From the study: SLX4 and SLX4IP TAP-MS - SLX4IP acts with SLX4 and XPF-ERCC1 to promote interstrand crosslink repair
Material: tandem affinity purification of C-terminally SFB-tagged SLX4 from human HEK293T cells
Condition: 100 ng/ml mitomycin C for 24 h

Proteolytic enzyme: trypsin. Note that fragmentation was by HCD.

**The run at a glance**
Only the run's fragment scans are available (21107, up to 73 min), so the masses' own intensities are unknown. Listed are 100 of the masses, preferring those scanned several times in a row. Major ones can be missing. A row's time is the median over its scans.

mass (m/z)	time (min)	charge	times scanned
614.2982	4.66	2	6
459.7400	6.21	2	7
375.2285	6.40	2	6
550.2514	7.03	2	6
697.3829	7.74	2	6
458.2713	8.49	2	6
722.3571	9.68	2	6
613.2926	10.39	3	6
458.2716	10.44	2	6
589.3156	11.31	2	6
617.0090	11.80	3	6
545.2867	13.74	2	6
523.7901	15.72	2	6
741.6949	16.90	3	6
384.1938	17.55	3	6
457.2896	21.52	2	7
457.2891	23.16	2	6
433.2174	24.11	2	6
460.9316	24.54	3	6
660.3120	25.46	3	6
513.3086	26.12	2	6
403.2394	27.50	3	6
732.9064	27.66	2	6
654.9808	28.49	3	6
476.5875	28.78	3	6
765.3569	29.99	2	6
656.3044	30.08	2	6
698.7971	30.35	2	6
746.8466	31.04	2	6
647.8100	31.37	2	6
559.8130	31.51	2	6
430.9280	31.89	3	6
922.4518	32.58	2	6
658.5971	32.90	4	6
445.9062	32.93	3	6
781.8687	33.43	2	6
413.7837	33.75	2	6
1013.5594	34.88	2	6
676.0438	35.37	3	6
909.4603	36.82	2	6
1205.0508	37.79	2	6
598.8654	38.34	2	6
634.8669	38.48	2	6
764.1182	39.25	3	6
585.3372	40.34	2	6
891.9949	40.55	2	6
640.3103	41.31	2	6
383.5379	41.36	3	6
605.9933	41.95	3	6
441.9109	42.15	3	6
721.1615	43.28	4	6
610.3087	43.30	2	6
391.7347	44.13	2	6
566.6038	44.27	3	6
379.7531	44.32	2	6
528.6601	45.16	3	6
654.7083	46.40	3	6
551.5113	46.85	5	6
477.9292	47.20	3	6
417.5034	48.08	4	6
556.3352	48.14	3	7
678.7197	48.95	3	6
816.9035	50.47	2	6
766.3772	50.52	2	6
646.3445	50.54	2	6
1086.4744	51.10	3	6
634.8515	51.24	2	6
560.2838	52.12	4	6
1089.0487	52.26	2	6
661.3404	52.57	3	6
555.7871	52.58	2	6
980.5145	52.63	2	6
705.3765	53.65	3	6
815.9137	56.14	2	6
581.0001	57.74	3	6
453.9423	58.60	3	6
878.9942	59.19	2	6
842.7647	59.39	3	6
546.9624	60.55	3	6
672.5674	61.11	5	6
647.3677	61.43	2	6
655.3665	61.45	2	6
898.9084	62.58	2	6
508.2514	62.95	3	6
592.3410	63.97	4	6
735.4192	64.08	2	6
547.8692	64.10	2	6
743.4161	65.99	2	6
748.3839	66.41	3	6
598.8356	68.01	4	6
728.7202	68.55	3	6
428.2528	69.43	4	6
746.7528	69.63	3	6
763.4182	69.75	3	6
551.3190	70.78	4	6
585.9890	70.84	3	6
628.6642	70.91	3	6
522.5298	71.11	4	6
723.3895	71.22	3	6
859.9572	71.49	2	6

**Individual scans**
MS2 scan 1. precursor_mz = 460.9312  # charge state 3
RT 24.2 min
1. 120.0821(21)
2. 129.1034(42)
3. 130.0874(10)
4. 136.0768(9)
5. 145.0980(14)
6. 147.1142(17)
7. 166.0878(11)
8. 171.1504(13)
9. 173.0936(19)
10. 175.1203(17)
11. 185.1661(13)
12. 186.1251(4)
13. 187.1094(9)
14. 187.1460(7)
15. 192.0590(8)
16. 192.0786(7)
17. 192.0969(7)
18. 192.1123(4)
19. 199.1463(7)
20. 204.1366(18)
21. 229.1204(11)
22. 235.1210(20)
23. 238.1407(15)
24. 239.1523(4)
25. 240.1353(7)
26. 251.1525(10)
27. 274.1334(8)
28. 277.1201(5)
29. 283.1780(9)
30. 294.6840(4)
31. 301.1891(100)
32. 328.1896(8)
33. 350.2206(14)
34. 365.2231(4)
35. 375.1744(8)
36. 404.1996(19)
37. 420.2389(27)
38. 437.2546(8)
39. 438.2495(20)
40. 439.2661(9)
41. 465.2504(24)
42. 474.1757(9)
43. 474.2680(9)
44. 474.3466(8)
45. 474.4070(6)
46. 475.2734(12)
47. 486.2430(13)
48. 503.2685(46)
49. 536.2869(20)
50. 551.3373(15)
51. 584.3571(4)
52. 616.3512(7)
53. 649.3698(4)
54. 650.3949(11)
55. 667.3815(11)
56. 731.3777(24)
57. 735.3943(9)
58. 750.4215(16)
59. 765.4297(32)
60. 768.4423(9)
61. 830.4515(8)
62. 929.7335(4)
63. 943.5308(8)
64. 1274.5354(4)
Peptide: KQM(ox)VIDVLHPGK 99%
Protein: Small ribosomal subunit protein eS24 (RPS24, P62847)
Fragment matches: y1-H2O (129.10); y1-NH3 (130.09); y1 (147.11); y2-H2O (186.13); y2-NH3 (187.11); y2 (204.14); internal-ID (229.12); internal-HP (235.12); b2-H2O (239.15); b2-NH3 (240.14); internal-LH (251.15); y3-H2O (283.18); y3 (301.19); internal-VID (328.19); internal-VLH (350.22); internal-QM(ox)V (375.17); b3 (404.20); y4-H2O (420.24); y4 (438.25); b4-CH4SO (439.27); internal-DVLH (465.25); a4 (475.27); b4-NH3 (486.24); b4 (503.27); y5 (551.34); b5 (616.35); y6 (650.39); b6-CH4SO (667.38); b6 (731.38); y7 (765.43); b7 (830.45); b8 (943.53)

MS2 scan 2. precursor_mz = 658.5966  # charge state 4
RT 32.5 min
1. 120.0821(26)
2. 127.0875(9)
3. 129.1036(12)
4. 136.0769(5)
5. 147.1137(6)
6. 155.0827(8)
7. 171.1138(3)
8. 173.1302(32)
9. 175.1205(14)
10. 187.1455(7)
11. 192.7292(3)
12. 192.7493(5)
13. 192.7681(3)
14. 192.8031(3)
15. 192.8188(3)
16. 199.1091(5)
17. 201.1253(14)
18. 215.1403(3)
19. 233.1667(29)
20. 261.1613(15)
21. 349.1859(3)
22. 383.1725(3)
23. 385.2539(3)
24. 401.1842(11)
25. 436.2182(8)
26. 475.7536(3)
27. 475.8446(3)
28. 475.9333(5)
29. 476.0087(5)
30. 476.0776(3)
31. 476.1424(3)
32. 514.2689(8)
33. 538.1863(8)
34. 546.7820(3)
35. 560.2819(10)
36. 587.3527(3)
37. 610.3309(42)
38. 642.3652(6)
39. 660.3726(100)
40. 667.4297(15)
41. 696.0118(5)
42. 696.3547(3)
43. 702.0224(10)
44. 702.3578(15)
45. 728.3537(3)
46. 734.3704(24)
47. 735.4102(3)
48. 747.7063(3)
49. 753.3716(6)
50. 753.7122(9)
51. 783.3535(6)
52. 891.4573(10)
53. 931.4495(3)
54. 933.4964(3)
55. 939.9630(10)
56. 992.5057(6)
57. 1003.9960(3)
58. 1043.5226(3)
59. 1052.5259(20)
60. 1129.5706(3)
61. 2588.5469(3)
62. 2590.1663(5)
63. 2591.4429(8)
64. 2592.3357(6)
Peptide: FLLGPPQGGSPR(me)GSHHTSGSSLSTPR 35% or something unlisted 65%
Protein: Structure-specific endonuclease subunit SLX4 (SLX4, Q8IY92), if the peptide is right
Fragment matches: imm(F) (120.08); internal-GP-CO (127.09); internal-GP (155.08); internal-LG (171.11); internal-SL-CO (173.13); y1 (175.12); internal-TP (199.11); internal-SL (201.13); a2 (233.17); b2 (261.16); internal-HTSG (383.17); y6-H2O (642.37); y6 (660.37); y21 3+ (702.02); y21 3+ iso1 (702.36); y22 3+ (734.37); y23 3+ (753.37); b23 3+ (753.71); y9 (891.46); y19-NH3 2+ (931.45); y19 2+ (939.96); y10 (992.51); y20 2+ (1004.00); y21-H2O 2+ (1043.52); y21 2+ (1052.53); y11 (1129.57)

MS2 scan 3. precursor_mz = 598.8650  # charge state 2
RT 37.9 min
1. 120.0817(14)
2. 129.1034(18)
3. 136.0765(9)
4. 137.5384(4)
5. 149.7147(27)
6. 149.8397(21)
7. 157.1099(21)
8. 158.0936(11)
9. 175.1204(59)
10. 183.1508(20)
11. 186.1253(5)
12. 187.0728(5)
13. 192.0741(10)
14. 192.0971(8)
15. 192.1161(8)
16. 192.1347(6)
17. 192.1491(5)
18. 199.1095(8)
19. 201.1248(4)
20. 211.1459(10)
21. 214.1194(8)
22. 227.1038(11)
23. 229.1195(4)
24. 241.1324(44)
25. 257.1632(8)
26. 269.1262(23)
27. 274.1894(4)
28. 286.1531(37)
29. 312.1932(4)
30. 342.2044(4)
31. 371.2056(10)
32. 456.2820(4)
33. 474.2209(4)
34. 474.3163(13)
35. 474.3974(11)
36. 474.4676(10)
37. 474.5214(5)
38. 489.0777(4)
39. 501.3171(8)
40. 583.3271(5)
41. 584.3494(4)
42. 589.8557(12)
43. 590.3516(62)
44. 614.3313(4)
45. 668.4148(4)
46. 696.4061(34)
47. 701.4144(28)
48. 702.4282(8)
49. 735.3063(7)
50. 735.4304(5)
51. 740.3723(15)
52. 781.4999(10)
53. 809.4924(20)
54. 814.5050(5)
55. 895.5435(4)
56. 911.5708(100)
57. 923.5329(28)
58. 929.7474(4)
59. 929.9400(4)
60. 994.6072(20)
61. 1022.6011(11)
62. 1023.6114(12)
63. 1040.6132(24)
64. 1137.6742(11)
Peptide: REPLSLINVR 99%
Protein: Serine/threonine-protein phosphatase PGAM5, mitochondrial (PGAM5, Q96HS1)
Fragment matches: y1-H2O (157.11); y1-NH3 (158.09); y1 (175.12); internal-PL-CO (183.15); internal-NV-CO (186.13); internal-EP-CO (199.11); internal-LS (201.12); internal-PL (211.15); internal-NV (214.12); internal-EP (227.10); y2-NH3 (257.16); b2-NH3 (269.13); y2 (274.19); b2 (286.15); y3-NH3 (371.21); y8 2+ (456.28); y4 (501.32); b5 (583.33); precursor-H2O 2+ (589.86); precursor-NH3 2+ (590.35); a6 (668.41); b6 (696.41); a7 (781.50); b7 (809.49); a8 (895.54); y8 (911.57); b8 (923.53); a9 (994.61); b9 (1022.60); b9 iso1 (1023.61); y9 (1040.61)

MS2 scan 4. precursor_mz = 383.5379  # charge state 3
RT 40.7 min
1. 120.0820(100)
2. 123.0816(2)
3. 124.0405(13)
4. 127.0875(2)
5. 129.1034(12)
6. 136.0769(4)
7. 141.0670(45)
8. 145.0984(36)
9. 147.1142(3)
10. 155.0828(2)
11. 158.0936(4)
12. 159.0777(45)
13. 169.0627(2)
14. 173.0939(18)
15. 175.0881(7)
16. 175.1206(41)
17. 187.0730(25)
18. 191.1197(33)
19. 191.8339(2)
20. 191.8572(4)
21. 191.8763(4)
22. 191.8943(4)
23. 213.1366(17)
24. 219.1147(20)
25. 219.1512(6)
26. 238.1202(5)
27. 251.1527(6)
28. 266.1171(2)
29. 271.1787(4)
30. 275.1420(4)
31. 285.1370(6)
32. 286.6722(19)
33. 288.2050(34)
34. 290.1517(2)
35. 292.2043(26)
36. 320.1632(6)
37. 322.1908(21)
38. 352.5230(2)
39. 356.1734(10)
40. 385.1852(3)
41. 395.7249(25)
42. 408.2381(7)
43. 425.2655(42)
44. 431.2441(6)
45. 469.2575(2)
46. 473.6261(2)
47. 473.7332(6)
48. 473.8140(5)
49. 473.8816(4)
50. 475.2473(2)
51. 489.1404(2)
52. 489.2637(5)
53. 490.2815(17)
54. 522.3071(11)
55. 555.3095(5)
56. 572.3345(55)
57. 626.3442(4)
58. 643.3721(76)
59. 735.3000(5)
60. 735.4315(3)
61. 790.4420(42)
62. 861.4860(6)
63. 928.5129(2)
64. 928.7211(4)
Peptide: GETAFAFHLR 99%
Protein: Structure-specific endonuclease subunit SLX1 (SLX1A, Q9BQ83)
Fragment matches: imm(F) (120.08); internal-TA-CO (145.10); internal-TA-H2O (155.08); y1-NH3 (158.09); a2 (159.08); b2-H2O (169.06); internal-TA (173.09); y1 (175.12); b2 (187.07); internal-AF-CO (191.12); y3 2+ (213.14); internal-AF (219.11); internal-HL (251.15); y2-NH3 (271.18); internal-FH (285.14); y4 2+ (286.67); y2 (288.21); internal-AFA (290.15); internal-TAF (320.16); y5 2+ (322.19); internal-AFH (356.17); y6 2+ (395.72); y3-NH3 (408.24); y3 (425.27); y7 2+ (431.24); internal-AFHL (469.26); y4-NH3 (555.31); y4 (572.33); y5-NH3 (626.34); y5 (643.37); y6 (790.44); y7 (861.49)

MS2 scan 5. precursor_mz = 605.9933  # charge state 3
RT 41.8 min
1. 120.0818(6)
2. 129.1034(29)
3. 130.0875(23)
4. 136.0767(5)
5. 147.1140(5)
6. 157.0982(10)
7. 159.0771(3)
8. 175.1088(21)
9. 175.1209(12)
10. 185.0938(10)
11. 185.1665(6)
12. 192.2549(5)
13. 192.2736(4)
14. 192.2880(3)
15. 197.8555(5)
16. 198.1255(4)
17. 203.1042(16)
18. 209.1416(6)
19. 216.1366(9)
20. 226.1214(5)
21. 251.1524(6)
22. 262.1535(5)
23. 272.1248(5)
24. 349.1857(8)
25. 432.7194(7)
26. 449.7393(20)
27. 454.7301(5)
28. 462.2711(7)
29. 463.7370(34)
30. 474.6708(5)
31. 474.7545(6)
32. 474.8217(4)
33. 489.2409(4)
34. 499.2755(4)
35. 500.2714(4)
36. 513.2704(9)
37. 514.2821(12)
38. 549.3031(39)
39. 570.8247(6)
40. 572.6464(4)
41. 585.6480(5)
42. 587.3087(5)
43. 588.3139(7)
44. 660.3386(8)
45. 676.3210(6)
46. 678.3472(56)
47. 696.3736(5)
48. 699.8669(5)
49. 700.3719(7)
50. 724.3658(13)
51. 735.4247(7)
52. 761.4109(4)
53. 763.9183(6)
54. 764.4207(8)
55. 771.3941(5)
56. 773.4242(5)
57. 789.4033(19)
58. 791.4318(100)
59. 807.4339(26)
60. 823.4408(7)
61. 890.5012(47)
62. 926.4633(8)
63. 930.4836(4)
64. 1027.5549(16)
Peptide: TTSKEELHVLESLSSR 99%
Protein: Protein SLX4IP (SLX4IP, Q5VYV7)
Fragment matches: a2 (175.11); y1 (175.12); b2-H2O (185.09); internal-SK-H2O (198.13); b2 (203.10); internal-SK (216.14); internal-LH (251.15); y2 (262.15); b3-H2O (272.12); y3 (349.19); b8-H2O 2+ (454.73); y4 (462.27); b8 2+ (463.74); internal-KEEL (500.27); b9 2+ (513.27); y9 2+ (514.28); y5 (549.30); y10 2+ (570.82); y6-H2O (660.34); b6 (676.32); y6 (678.35); y12 2+ (699.87); y12 2+ iso1 (700.37); a7 (761.41); y13 2+ (763.92); y13 2+ iso1 (764.42); b7-H2O (771.39); y7-H2O (773.42); b7 (789.40); y7 (791.43); y14 2+ (807.43); y8 (890.50); b8 (926.46); y9 (1027.55)

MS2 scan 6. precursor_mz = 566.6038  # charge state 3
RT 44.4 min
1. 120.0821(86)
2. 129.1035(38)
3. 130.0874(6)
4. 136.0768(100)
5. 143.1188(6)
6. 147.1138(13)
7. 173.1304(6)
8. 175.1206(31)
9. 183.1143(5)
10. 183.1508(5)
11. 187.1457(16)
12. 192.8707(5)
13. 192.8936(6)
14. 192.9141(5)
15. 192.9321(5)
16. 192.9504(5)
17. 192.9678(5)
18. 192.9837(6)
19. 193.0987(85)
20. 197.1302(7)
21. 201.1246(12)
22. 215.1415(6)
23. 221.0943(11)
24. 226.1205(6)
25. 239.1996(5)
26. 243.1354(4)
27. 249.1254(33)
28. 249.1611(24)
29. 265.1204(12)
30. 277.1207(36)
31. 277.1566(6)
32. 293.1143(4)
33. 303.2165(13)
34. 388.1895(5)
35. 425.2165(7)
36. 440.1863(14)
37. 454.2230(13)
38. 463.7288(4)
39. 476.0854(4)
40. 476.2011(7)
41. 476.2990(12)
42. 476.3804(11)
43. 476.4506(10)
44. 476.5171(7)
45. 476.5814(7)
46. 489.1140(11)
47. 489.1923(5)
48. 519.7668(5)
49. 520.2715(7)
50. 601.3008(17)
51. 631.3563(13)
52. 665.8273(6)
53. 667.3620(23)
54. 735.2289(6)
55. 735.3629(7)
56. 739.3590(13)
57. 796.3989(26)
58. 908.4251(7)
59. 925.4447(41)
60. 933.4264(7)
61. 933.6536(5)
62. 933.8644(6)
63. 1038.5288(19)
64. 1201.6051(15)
Peptide: GYFEYIEENKYSR 99%
Protein: Heterogeneous nuclear ribonucleoprotein U (HNRNPU, Q00839)
Fragment matches: imm(F) (120.08); imm(Y) (136.08); y1 (175.12); a2 (193.10); internal-IE-CO (215.14); b2 (221.09); internal-IE (243.14); internal-FE-CO (249.13); internal-EY-CO (265.12); internal-FE (277.12); y4 2+ (277.16); internal-EY (293.11); y3 (425.22); internal-YFE (440.19); y7-H2O 2+ (454.22); y8 2+ (519.77); y8 2+ iso1 (520.27); y9 2+ (601.30); y10 2+ (665.83); y5 (667.36); y11 2+ (739.36); y6 (796.40); y7-NH3 (908.43); y7 (925.44); y8 (1038.53); y9 (1201.61)

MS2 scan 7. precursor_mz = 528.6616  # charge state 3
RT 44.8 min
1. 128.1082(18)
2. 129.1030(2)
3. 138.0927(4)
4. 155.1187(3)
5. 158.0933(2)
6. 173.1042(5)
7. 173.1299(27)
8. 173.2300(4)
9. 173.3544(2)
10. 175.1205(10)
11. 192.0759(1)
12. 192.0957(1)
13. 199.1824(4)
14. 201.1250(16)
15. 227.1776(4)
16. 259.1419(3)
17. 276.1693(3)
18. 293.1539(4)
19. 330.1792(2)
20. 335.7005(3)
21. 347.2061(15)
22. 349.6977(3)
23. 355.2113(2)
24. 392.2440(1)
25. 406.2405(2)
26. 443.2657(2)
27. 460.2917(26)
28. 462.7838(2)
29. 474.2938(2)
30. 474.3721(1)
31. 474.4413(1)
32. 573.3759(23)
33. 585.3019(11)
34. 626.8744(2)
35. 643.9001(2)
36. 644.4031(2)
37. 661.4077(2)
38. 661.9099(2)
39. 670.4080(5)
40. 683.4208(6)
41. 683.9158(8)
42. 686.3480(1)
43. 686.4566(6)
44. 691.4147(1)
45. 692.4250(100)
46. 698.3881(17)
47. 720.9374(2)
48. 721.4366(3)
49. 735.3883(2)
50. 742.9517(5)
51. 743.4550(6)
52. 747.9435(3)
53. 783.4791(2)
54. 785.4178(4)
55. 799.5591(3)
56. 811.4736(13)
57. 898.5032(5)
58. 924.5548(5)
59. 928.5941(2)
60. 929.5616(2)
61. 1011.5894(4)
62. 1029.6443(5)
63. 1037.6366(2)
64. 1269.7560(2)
Peptide: VTPTRTEIIILATR 99%
Protein: Small ribosomal subunit protein uS3 (RPS3, P23396)
Fragment matches: y1-NH3 (158.09); a2 (173.13); y1 (175.12); internal-II-CO (199.18); b2 (201.13); internal-II (227.18); y2-NH3 (259.14); y2 (276.17); y3-NH3 (330.18); y3 (347.21); internal-PTR (355.21); y4-NH3 (443.27); y4 (460.29); y5 (573.38); internal-PTRTE (585.30); y11 2+ (643.90); y11 2+ iso1 (644.40); y12-H2O 2+ (683.42); y12-NH3 2+ (683.92); y6 (686.46); y12 2+ (692.43); internal-PTRTEI (698.39); y13 2+ (742.95); y13 2+ iso1 (743.46); b7 (785.42); b8 (898.50); y8 (928.59); b9 (1011.59); y9 (1029.64); y11-NH3 (1269.76)

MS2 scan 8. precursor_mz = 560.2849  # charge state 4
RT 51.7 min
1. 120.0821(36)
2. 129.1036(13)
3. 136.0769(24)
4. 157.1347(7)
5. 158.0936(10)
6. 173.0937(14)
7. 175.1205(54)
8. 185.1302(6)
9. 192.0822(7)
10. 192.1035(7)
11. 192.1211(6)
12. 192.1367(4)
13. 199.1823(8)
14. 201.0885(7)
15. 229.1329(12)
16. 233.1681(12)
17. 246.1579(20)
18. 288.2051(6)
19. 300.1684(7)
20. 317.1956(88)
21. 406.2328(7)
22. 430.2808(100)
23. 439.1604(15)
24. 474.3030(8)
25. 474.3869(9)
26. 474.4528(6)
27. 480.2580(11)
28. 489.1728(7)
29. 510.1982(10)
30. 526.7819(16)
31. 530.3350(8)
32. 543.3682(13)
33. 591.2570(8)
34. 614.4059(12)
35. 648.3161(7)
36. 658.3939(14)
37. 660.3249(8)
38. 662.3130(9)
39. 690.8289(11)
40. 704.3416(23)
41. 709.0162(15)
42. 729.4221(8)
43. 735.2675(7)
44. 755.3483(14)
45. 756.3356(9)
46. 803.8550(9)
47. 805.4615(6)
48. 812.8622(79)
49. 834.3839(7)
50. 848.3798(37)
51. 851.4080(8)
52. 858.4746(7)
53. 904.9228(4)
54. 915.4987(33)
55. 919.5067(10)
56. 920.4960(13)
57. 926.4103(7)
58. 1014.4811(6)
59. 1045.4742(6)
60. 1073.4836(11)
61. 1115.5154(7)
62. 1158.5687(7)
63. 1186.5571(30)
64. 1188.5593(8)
Peptide: LFDRGDFYTAHGEDALLAAR 99%
Protein: DNA mismatch repair protein Msh2 (MSH2, P43246)
Fragment matches: imm(F) (120.08); imm(Y) (136.08); internal-AL-CO (157.13); y1-NH3 (158.09); internal-TA (173.09); y1 (175.12); internal-AL (185.13); y2-NH3 (229.13); a2 (233.17); y2 (246.16); y3-NH3 (300.17); y3 (317.20); y4 (430.28); internal-HGED (439.16); y10 2+ (526.78); y5 (543.37); y6 (614.41); b11 2+ (662.31); b12 2+ (690.83); b6 (704.34); y19 3+ (709.02); b13 2+ (755.35); b14-H2O 2+ (803.86); b14 2+ (812.86); b7-NH3 (834.38); b15 2+ (848.38); b7 (851.41); y8 (858.47); b16 2+ (904.92); y9 (915.50); b8 (1014.48); b9 (1115.52); a10 (1158.57); b10 (1186.56)

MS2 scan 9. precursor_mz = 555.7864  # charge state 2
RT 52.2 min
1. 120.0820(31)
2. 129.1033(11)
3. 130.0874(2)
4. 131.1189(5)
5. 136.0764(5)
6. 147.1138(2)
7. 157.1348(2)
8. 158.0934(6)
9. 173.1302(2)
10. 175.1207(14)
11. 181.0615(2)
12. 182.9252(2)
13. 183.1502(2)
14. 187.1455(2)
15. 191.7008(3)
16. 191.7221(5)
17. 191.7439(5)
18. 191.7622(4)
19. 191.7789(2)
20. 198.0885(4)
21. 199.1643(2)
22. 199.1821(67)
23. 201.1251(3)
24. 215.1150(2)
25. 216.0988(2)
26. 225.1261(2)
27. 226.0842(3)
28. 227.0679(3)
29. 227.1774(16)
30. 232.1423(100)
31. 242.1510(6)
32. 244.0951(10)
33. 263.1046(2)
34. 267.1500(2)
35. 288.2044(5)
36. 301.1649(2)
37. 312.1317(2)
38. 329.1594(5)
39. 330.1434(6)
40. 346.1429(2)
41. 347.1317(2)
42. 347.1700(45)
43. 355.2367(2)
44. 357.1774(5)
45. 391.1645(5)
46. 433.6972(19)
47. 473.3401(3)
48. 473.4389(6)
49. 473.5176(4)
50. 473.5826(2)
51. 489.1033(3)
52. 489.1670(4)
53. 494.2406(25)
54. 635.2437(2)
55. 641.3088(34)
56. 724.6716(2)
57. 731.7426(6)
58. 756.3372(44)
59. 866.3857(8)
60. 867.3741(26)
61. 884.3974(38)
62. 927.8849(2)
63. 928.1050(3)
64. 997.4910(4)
Peptide: LLQDFFN(deam)GR 99%
Protein: Heat shock 70 kDa protein 1A (HSPA1A, P0DMV8)
Fragment matches: imm(F) (120.08); y1-NH3 (158.09); y1 (175.12); a2 (199.18); y2-NH3 (215.12); internal-QD-CO (216.10); b2 (227.18); y2 (232.14); internal-LQ (242.15); internal-QD (244.10); internal-DF (263.10); y3-H2O (329.16); y3-NH3 (330.14); y3 (347.17); b3 (355.24); internal-LQD (357.18); internal-QDF (391.16); y7-H2O 2+ (433.70); y4 (494.24); y5 (641.31); y6 (756.34); y7-H2O (866.39); y7-NH3 (867.37); y7 (884.40); y8 (997.49)

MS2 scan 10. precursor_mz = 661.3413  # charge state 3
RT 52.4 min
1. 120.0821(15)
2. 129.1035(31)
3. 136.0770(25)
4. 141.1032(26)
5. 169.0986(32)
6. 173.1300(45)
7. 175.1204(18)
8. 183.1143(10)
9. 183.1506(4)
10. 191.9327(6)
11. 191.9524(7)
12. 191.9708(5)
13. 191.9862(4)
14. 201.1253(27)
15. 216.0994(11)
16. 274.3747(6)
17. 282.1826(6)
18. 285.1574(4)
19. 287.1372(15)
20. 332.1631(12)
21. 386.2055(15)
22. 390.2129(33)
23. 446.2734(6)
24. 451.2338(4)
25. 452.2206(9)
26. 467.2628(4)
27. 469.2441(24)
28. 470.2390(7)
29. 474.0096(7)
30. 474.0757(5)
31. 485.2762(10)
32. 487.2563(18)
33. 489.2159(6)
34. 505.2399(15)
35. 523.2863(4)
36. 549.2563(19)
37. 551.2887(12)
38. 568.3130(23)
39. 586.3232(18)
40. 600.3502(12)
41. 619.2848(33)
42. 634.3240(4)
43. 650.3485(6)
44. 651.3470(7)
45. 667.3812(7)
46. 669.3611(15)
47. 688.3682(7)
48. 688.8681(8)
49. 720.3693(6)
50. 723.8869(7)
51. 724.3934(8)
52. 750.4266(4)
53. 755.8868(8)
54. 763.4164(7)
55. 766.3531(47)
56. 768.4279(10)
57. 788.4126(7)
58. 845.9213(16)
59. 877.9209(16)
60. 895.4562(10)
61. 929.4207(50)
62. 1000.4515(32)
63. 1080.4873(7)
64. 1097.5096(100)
Peptide: TVTNAVVTVPAYFNDSQR 99%
Protein: Heat shock cognate 71 kDa protein (HSPA8, P11142)
Fragment matches: imm(F) (120.08); imm(Y) (136.08); internal-PA-CO (141.10); internal-PA (169.10); a2 (173.13); y1 (175.12); b2-H2O (183.11); b2 (201.13); internal-TN (216.10); internal-NAV (285.16); internal-TNA (287.14); internal-PAY (332.16); internal-VTNA (386.21); y3 (390.21); b5-H2O (469.24); b5 (487.26); y4 (505.24); y9 2+ (549.26); b6-H2O (568.31); b6 (586.32); y5 (619.28); b7-H2O (667.38); y6 (766.35); b8-H2O (768.43); y7 (929.42); y8 (1000.45); y9-NH3 (1080.49); y9 (1097.51)

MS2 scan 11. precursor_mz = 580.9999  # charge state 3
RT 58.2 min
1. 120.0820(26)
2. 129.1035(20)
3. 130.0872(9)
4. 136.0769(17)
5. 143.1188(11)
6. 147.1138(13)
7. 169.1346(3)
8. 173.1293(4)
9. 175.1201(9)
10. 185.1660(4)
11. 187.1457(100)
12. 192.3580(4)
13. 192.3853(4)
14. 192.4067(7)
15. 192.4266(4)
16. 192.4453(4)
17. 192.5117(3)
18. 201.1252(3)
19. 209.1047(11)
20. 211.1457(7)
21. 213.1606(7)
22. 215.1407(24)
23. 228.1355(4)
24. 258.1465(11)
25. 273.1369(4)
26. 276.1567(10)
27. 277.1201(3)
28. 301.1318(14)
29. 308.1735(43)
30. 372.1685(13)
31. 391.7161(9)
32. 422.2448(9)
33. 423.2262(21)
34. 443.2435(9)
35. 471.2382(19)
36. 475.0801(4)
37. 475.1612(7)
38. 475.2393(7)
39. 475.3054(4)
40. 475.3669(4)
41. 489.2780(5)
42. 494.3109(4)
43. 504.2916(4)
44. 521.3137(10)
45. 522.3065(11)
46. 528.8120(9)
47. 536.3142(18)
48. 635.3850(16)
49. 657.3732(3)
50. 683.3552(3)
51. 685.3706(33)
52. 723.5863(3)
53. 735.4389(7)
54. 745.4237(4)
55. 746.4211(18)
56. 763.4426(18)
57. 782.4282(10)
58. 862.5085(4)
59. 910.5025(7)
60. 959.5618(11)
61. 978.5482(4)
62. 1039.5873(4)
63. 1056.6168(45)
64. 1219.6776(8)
Peptide: TLVAHYPPVQVLFEK 99%
Protein: DNA mismatch repair protein Msh6 (MSH6, P52701)
Fragment matches: imm(F) (120.08); y1-H2O (129.10); y1-NH3 (130.09); imm(Y) (136.08); y1 (147.11); internal-LV-CO (185.17); a2 (187.15); internal-AH (209.10); internal-LV (213.16); b2 (215.14); internal-VQ (228.14); y2-H2O (258.15); internal-HY-CO (273.14); y2 (276.16); internal-FE (277.12); internal-HY (301.13); internal-VAH (308.17); internal-AHY (372.17); b7 2+ (391.72); internal-PPVQ (422.24); y3 (423.23); internal-VAHY (471.24); internal-VLFE (489.28); a5 (494.31); b5-H2O (504.29); internal-PPVQV (521.31); b5 (522.31); y9 2+ (528.81); y4 (536.31); y5 (635.39); a6 (657.37); b6 (685.37); y6-H2O (745.42); y6 (763.44); b7 (782.43); y7 (862.51); y8 (959.56); b9 (978.55); y9-NH3 (1039.59); y9 (1056.62); y10 (1219.68)

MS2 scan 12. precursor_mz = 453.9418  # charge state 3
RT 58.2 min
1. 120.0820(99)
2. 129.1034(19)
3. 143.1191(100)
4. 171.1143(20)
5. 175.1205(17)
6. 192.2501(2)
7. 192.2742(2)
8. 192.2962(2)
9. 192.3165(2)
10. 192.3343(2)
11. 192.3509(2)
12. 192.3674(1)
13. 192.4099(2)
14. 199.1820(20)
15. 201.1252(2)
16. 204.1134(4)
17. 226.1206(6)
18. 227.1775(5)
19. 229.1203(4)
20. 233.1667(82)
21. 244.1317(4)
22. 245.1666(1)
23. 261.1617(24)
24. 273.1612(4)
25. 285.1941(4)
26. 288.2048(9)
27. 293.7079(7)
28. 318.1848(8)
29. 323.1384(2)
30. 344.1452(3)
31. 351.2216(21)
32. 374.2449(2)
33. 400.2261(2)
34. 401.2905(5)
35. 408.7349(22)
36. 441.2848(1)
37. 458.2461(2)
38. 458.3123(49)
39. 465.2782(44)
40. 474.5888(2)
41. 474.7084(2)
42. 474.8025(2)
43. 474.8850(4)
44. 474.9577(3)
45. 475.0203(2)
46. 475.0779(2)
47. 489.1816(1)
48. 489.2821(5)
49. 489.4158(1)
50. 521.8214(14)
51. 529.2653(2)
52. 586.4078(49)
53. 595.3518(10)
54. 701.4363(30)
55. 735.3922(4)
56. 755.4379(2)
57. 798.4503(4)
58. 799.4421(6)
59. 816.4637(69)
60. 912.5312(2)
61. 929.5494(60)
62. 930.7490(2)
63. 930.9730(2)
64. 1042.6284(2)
Peptide: GLFIIDDKGILR 99%
Protein: Peroxiredoxin-1 (PRDX1, Q06830) (or a close relative)
Fragment matches: imm(F) (120.08); a2 (143.12); b2 (171.11); y1 (175.12); internal-II-CO (199.18); internal-ID-CO (201.13); internal-II (227.18); internal-ID (229.12); internal-LF-CO (233.17); internal-DK (244.13); internal-LF (261.16); y5-NH3 2+ (285.19); y2 (288.20); y5 2+ (293.71); b3 (318.18); internal-IDD (344.15); y6 2+ (351.22); internal-LFI (374.24); y7-NH3 2+ (400.23); y3 (401.29); y7 2+ (408.73); y4-NH3 (441.28); y4 (458.31); y8 2+ (465.28); y9 2+ (521.82); y5 (586.41); y10 2+ (595.35); y6 (701.44); y7-H2O (798.45); y7-NH3 (799.44); y7 (816.46); y8-NH3 (912.53); y8 (929.55); y9 (1042.63)

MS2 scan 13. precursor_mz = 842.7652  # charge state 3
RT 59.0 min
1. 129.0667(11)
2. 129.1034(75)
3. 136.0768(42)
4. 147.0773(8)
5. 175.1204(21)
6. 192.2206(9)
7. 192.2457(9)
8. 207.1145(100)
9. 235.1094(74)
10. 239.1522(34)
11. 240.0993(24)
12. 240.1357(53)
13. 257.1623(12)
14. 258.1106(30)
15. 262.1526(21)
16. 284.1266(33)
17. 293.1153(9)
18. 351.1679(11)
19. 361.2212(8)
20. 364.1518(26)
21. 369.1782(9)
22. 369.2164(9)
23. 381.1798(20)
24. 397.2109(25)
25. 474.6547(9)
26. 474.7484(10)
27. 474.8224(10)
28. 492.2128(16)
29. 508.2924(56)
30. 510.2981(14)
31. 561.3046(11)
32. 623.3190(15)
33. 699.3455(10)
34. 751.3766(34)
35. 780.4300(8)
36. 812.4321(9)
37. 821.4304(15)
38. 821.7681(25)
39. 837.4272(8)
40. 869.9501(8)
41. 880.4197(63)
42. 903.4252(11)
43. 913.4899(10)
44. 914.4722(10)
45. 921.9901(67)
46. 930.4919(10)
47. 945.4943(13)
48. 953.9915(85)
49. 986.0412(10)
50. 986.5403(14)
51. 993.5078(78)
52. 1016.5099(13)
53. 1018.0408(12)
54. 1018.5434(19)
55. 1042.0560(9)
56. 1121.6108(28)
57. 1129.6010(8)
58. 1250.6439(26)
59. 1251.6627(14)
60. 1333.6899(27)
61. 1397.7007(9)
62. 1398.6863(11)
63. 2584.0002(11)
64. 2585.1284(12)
Peptide: AYEQKPADLLM(ox)EKLEQDFVSR 99%
Protein: DNA excision repair protein ERCC-1 (ERCC1, P07992)
Fragment matches: imm(Y) (136.08); y1 (175.12); a2 (207.11); b2 (235.11); internal-EQ-H2O (240.10); internal-QK (257.16); internal-EQ (258.11); y2 (262.15); internal-PAD (284.13); internal-YE (293.12); y3 (361.22); b3 (364.15); internal-PADL (397.21); b4 (492.21); y4 (508.29); internal-PADLL (510.30); y9 2+ (561.30); y5 (623.32); y11 2+ (699.35); y6 (751.38); y13-CH4SO 2+ (780.43); y13 2+ (812.43); precursor-CH4SO 3+ (821.43); precursor-CH4SO 3+ iso1 (821.77); y14 2+ (869.95); y7 (880.42); b8 (903.43); y16-CH4SO 2+ (921.99); y16 2+ (953.99); y17-CH4SO 2+ (986.04); y17-CH4SO 2+ iso1 (986.54); y8 (993.51); b9 (1016.51); y17 2+ (1018.04); y17 2+ iso1 (1018.54); y9 (1121.61); b10 (1129.60); y10 (1250.64); y11-CH4SO (1333.69); y11 (1397.70)

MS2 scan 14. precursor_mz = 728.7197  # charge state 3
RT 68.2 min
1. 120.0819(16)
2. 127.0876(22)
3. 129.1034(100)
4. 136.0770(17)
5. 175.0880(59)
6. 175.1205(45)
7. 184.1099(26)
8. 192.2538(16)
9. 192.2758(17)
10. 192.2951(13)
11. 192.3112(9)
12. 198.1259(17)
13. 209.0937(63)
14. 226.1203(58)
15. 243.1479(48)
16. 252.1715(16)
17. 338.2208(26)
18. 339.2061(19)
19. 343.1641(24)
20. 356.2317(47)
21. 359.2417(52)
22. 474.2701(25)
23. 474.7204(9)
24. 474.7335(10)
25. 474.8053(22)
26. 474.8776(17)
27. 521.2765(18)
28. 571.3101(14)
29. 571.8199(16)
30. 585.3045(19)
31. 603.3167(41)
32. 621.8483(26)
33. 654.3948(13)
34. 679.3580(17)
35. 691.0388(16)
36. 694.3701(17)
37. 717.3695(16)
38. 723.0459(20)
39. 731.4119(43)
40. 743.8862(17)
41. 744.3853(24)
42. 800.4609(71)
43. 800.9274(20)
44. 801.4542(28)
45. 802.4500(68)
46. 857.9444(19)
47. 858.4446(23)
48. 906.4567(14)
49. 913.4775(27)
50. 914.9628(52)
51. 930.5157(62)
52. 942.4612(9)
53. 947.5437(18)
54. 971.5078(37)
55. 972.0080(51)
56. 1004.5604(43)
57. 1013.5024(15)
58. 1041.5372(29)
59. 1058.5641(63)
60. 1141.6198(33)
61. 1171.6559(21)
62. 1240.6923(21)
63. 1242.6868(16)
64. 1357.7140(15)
Peptide: NKLNDLEDALQQAKEDLAR 99%
Protein: Keratin, type II cytoskeletal 1 (KRT1, P04264) (or a close relative), a common contaminant
Fragment matches: y1 (175.12); b2-NH3 (226.12); b2 (243.15); b3-H2O (338.22); b3-NH3 (339.21); internal-LND (343.16); b3 (356.23); y3 (359.24); y4 (474.27); y9-NH3 2+ (521.28); b5 (585.30); y5 (603.32); y11 2+ (621.85); y12 2+ (679.36); precursor-NH3 3+ (723.05); y6 (731.41); y13 2+ (743.89); y13 2+ iso1 (744.39); y7 (802.45); y15 2+ (857.94); y15 2+ iso1 (858.44); y16-NH3 2+ (906.46); y8-NH3 (913.48); y16 2+ (914.96); y8 (930.52); b8 (942.46); y17 2+ (971.51); y17 2+ iso1 (972.01); b9 (1013.50); y9-NH3 (1041.54); y9 (1058.56); y10 (1171.66); y11 (1242.69); y12 (1357.71)

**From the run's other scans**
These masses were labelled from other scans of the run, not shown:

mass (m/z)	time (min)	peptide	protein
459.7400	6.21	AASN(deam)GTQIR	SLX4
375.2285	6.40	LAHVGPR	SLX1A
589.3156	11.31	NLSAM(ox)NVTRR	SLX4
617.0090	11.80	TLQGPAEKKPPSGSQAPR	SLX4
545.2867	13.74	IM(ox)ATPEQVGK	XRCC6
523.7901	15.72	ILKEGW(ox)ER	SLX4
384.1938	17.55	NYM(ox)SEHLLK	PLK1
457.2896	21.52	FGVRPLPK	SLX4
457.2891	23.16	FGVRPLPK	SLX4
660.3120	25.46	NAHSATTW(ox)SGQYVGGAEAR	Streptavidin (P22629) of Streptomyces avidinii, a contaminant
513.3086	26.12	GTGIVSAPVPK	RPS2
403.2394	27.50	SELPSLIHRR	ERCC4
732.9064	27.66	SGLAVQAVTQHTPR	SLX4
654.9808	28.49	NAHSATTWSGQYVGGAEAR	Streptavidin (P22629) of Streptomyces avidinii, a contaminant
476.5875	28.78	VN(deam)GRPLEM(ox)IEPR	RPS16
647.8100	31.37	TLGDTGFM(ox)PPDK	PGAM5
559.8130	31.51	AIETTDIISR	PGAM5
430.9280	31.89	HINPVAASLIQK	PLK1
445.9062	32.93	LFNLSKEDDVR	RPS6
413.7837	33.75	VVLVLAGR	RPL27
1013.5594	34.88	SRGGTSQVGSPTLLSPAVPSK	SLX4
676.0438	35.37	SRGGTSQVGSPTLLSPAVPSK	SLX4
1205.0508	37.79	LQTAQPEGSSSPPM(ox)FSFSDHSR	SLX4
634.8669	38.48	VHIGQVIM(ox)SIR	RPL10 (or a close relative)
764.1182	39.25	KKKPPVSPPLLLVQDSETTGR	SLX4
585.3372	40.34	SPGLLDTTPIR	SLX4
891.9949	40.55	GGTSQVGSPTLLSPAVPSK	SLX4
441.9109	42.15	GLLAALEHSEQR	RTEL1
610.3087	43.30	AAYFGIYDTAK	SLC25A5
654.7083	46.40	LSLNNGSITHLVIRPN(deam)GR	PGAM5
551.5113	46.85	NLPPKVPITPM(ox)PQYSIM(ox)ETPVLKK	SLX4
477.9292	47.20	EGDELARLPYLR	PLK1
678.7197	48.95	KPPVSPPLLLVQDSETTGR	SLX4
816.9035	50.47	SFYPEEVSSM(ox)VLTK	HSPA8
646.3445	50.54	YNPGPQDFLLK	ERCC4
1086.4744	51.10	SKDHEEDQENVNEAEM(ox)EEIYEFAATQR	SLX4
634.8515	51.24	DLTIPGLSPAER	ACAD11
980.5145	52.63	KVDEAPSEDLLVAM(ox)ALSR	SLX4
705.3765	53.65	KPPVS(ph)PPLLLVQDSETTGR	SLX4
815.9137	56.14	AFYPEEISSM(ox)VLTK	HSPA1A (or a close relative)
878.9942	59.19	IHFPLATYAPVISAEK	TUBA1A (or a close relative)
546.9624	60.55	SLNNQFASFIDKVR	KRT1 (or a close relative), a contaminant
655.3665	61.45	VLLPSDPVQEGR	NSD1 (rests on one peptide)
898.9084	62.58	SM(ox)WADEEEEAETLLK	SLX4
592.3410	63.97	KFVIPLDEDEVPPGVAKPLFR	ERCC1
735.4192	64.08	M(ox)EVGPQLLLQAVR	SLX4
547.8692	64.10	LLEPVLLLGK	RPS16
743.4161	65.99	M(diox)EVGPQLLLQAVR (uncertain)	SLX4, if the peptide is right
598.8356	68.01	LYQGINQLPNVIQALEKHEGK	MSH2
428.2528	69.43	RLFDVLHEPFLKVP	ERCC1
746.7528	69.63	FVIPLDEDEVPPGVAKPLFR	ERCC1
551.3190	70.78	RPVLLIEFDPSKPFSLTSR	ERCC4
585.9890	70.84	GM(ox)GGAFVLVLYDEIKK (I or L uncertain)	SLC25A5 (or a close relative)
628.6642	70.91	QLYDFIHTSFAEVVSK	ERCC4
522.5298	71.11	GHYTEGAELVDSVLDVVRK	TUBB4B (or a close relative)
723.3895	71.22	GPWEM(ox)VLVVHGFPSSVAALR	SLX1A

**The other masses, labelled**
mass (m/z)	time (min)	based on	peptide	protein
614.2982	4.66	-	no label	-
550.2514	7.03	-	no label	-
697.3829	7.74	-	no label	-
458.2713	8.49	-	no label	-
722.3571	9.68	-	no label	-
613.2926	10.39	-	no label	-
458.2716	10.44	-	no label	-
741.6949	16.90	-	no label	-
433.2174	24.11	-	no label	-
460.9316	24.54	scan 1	KQM(ox)VIDVLHPGK	RPS24
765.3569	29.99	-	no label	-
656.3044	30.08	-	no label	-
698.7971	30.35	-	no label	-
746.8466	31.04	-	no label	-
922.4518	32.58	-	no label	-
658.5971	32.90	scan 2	FLLGPPQGGSPR(me)GSHHTSGSSLSTPR (only a guess)	SLX4, if the peptide is right
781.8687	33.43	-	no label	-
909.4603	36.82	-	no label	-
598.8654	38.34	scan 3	REPLSLINVR	PGAM5
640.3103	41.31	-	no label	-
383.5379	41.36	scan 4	GETAFAFHLR	SLX1A
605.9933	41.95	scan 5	TTSKEELHVLESLSSR	SLX4IP
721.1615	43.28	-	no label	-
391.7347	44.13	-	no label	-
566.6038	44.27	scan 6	GYFEYIEENKYSR	HNRNPU
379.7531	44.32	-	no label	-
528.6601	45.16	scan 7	VTPTRTEIIILATR	RPS3
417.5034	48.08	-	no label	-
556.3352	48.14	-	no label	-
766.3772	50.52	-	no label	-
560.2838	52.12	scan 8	LFDRGDFYTAHGEDALLAAR	MSH2
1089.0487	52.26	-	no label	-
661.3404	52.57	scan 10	TVTNAVVTVPAYFNDSQR	HSPA8
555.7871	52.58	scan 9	LLQDFFN(deam)GR	HSPA1A
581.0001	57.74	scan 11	TLVAHYPPVQVLFEK	MSH6
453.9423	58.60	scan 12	GLFIIDDKGILR	PRDX1 (or a close relative)
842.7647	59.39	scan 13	AYEQKPADLLM(ox)EKLEQDFVSR	ERCC1
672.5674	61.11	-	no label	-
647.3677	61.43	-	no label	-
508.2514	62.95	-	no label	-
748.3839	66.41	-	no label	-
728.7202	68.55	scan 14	NKLNDLEDALQQAKEDLAR	KRT1 (or a close relative), a contaminant
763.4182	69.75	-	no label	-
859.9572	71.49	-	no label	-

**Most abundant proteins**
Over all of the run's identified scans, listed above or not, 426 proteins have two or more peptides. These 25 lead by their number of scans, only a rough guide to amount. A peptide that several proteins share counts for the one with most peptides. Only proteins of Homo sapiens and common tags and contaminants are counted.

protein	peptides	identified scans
Structure-specific endonuclease subunit SLX4 (SLX4, Q8IY92)	137	1382
DNA repair endonuclease XPF (ERCC4, Q92889)	55	261
Serine/threonine-protein phosphatase PGAM5, mitochondrial (PGAM5, Q96HS1)	25	200
Structure-specific endonuclease subunit SLX1 (SLX1A, Q9BQ83)	15	161
Serine/threonine-protein kinase PLK1 (PLK1, P53350)	40	154
Heat shock cognate 71 kDa protein (HSPA8, P11142)	32	153
DNA mismatch repair protein Msh2 (MSH2, P43246)	47	149
Heat shock 70 kDa protein 1A (HSPA1A, P0DMV8)	32	135
DNA excision repair protein ERCC-1 (ERCC1, P07992)	17	128
DNA mismatch repair protein Msh6 (MSH6, P52701)	47	116
ADP/ATP translocase 2 (SLC25A5, P05141)	20	111
DNA mismatch repair protein Msh3 (MSH3, P20585)	45	106
Keratin, type II cytoskeletal 1 (KRT1, P04264), a common contaminant	32	92
Tubulin beta-4B chain (TUBB4B, P68371)	17	91
Streptavidin (P22629, Streptomyces avidinii), a common contaminant	8	91
Serine protease 1 (PRSS1, P00760, Bos taurus), a common contaminant	16	86
Small ribosomal subunit protein uS4 (RPS9, P46781)	22	77
Small ribosomal subunit protein uS3 (RPS3, P23396)	21	77
Ubiquitin-ribosomal protein eL40 fusion protein (UBA52, P62987) (or a close relative)	9	73
Endoplasmic reticulum chaperone BiP (HSPA5, P11021)	31	71
Regulator of telomere elongation helicase 1 (RTEL1, Q9NZ71)	31	70
Small ribosomal subunit protein uS9 (RPS16, P62249)	15	69
Heterogeneous nuclear ribonucleoprotein U (HNRNPU, Q00839)	29	68
Tubulin alpha-1A chain (TUBA1A, Q71U36) (or a close relative)	12	65
Large ribosomal subunit protein uL4 (RPL4, P36578)	24	61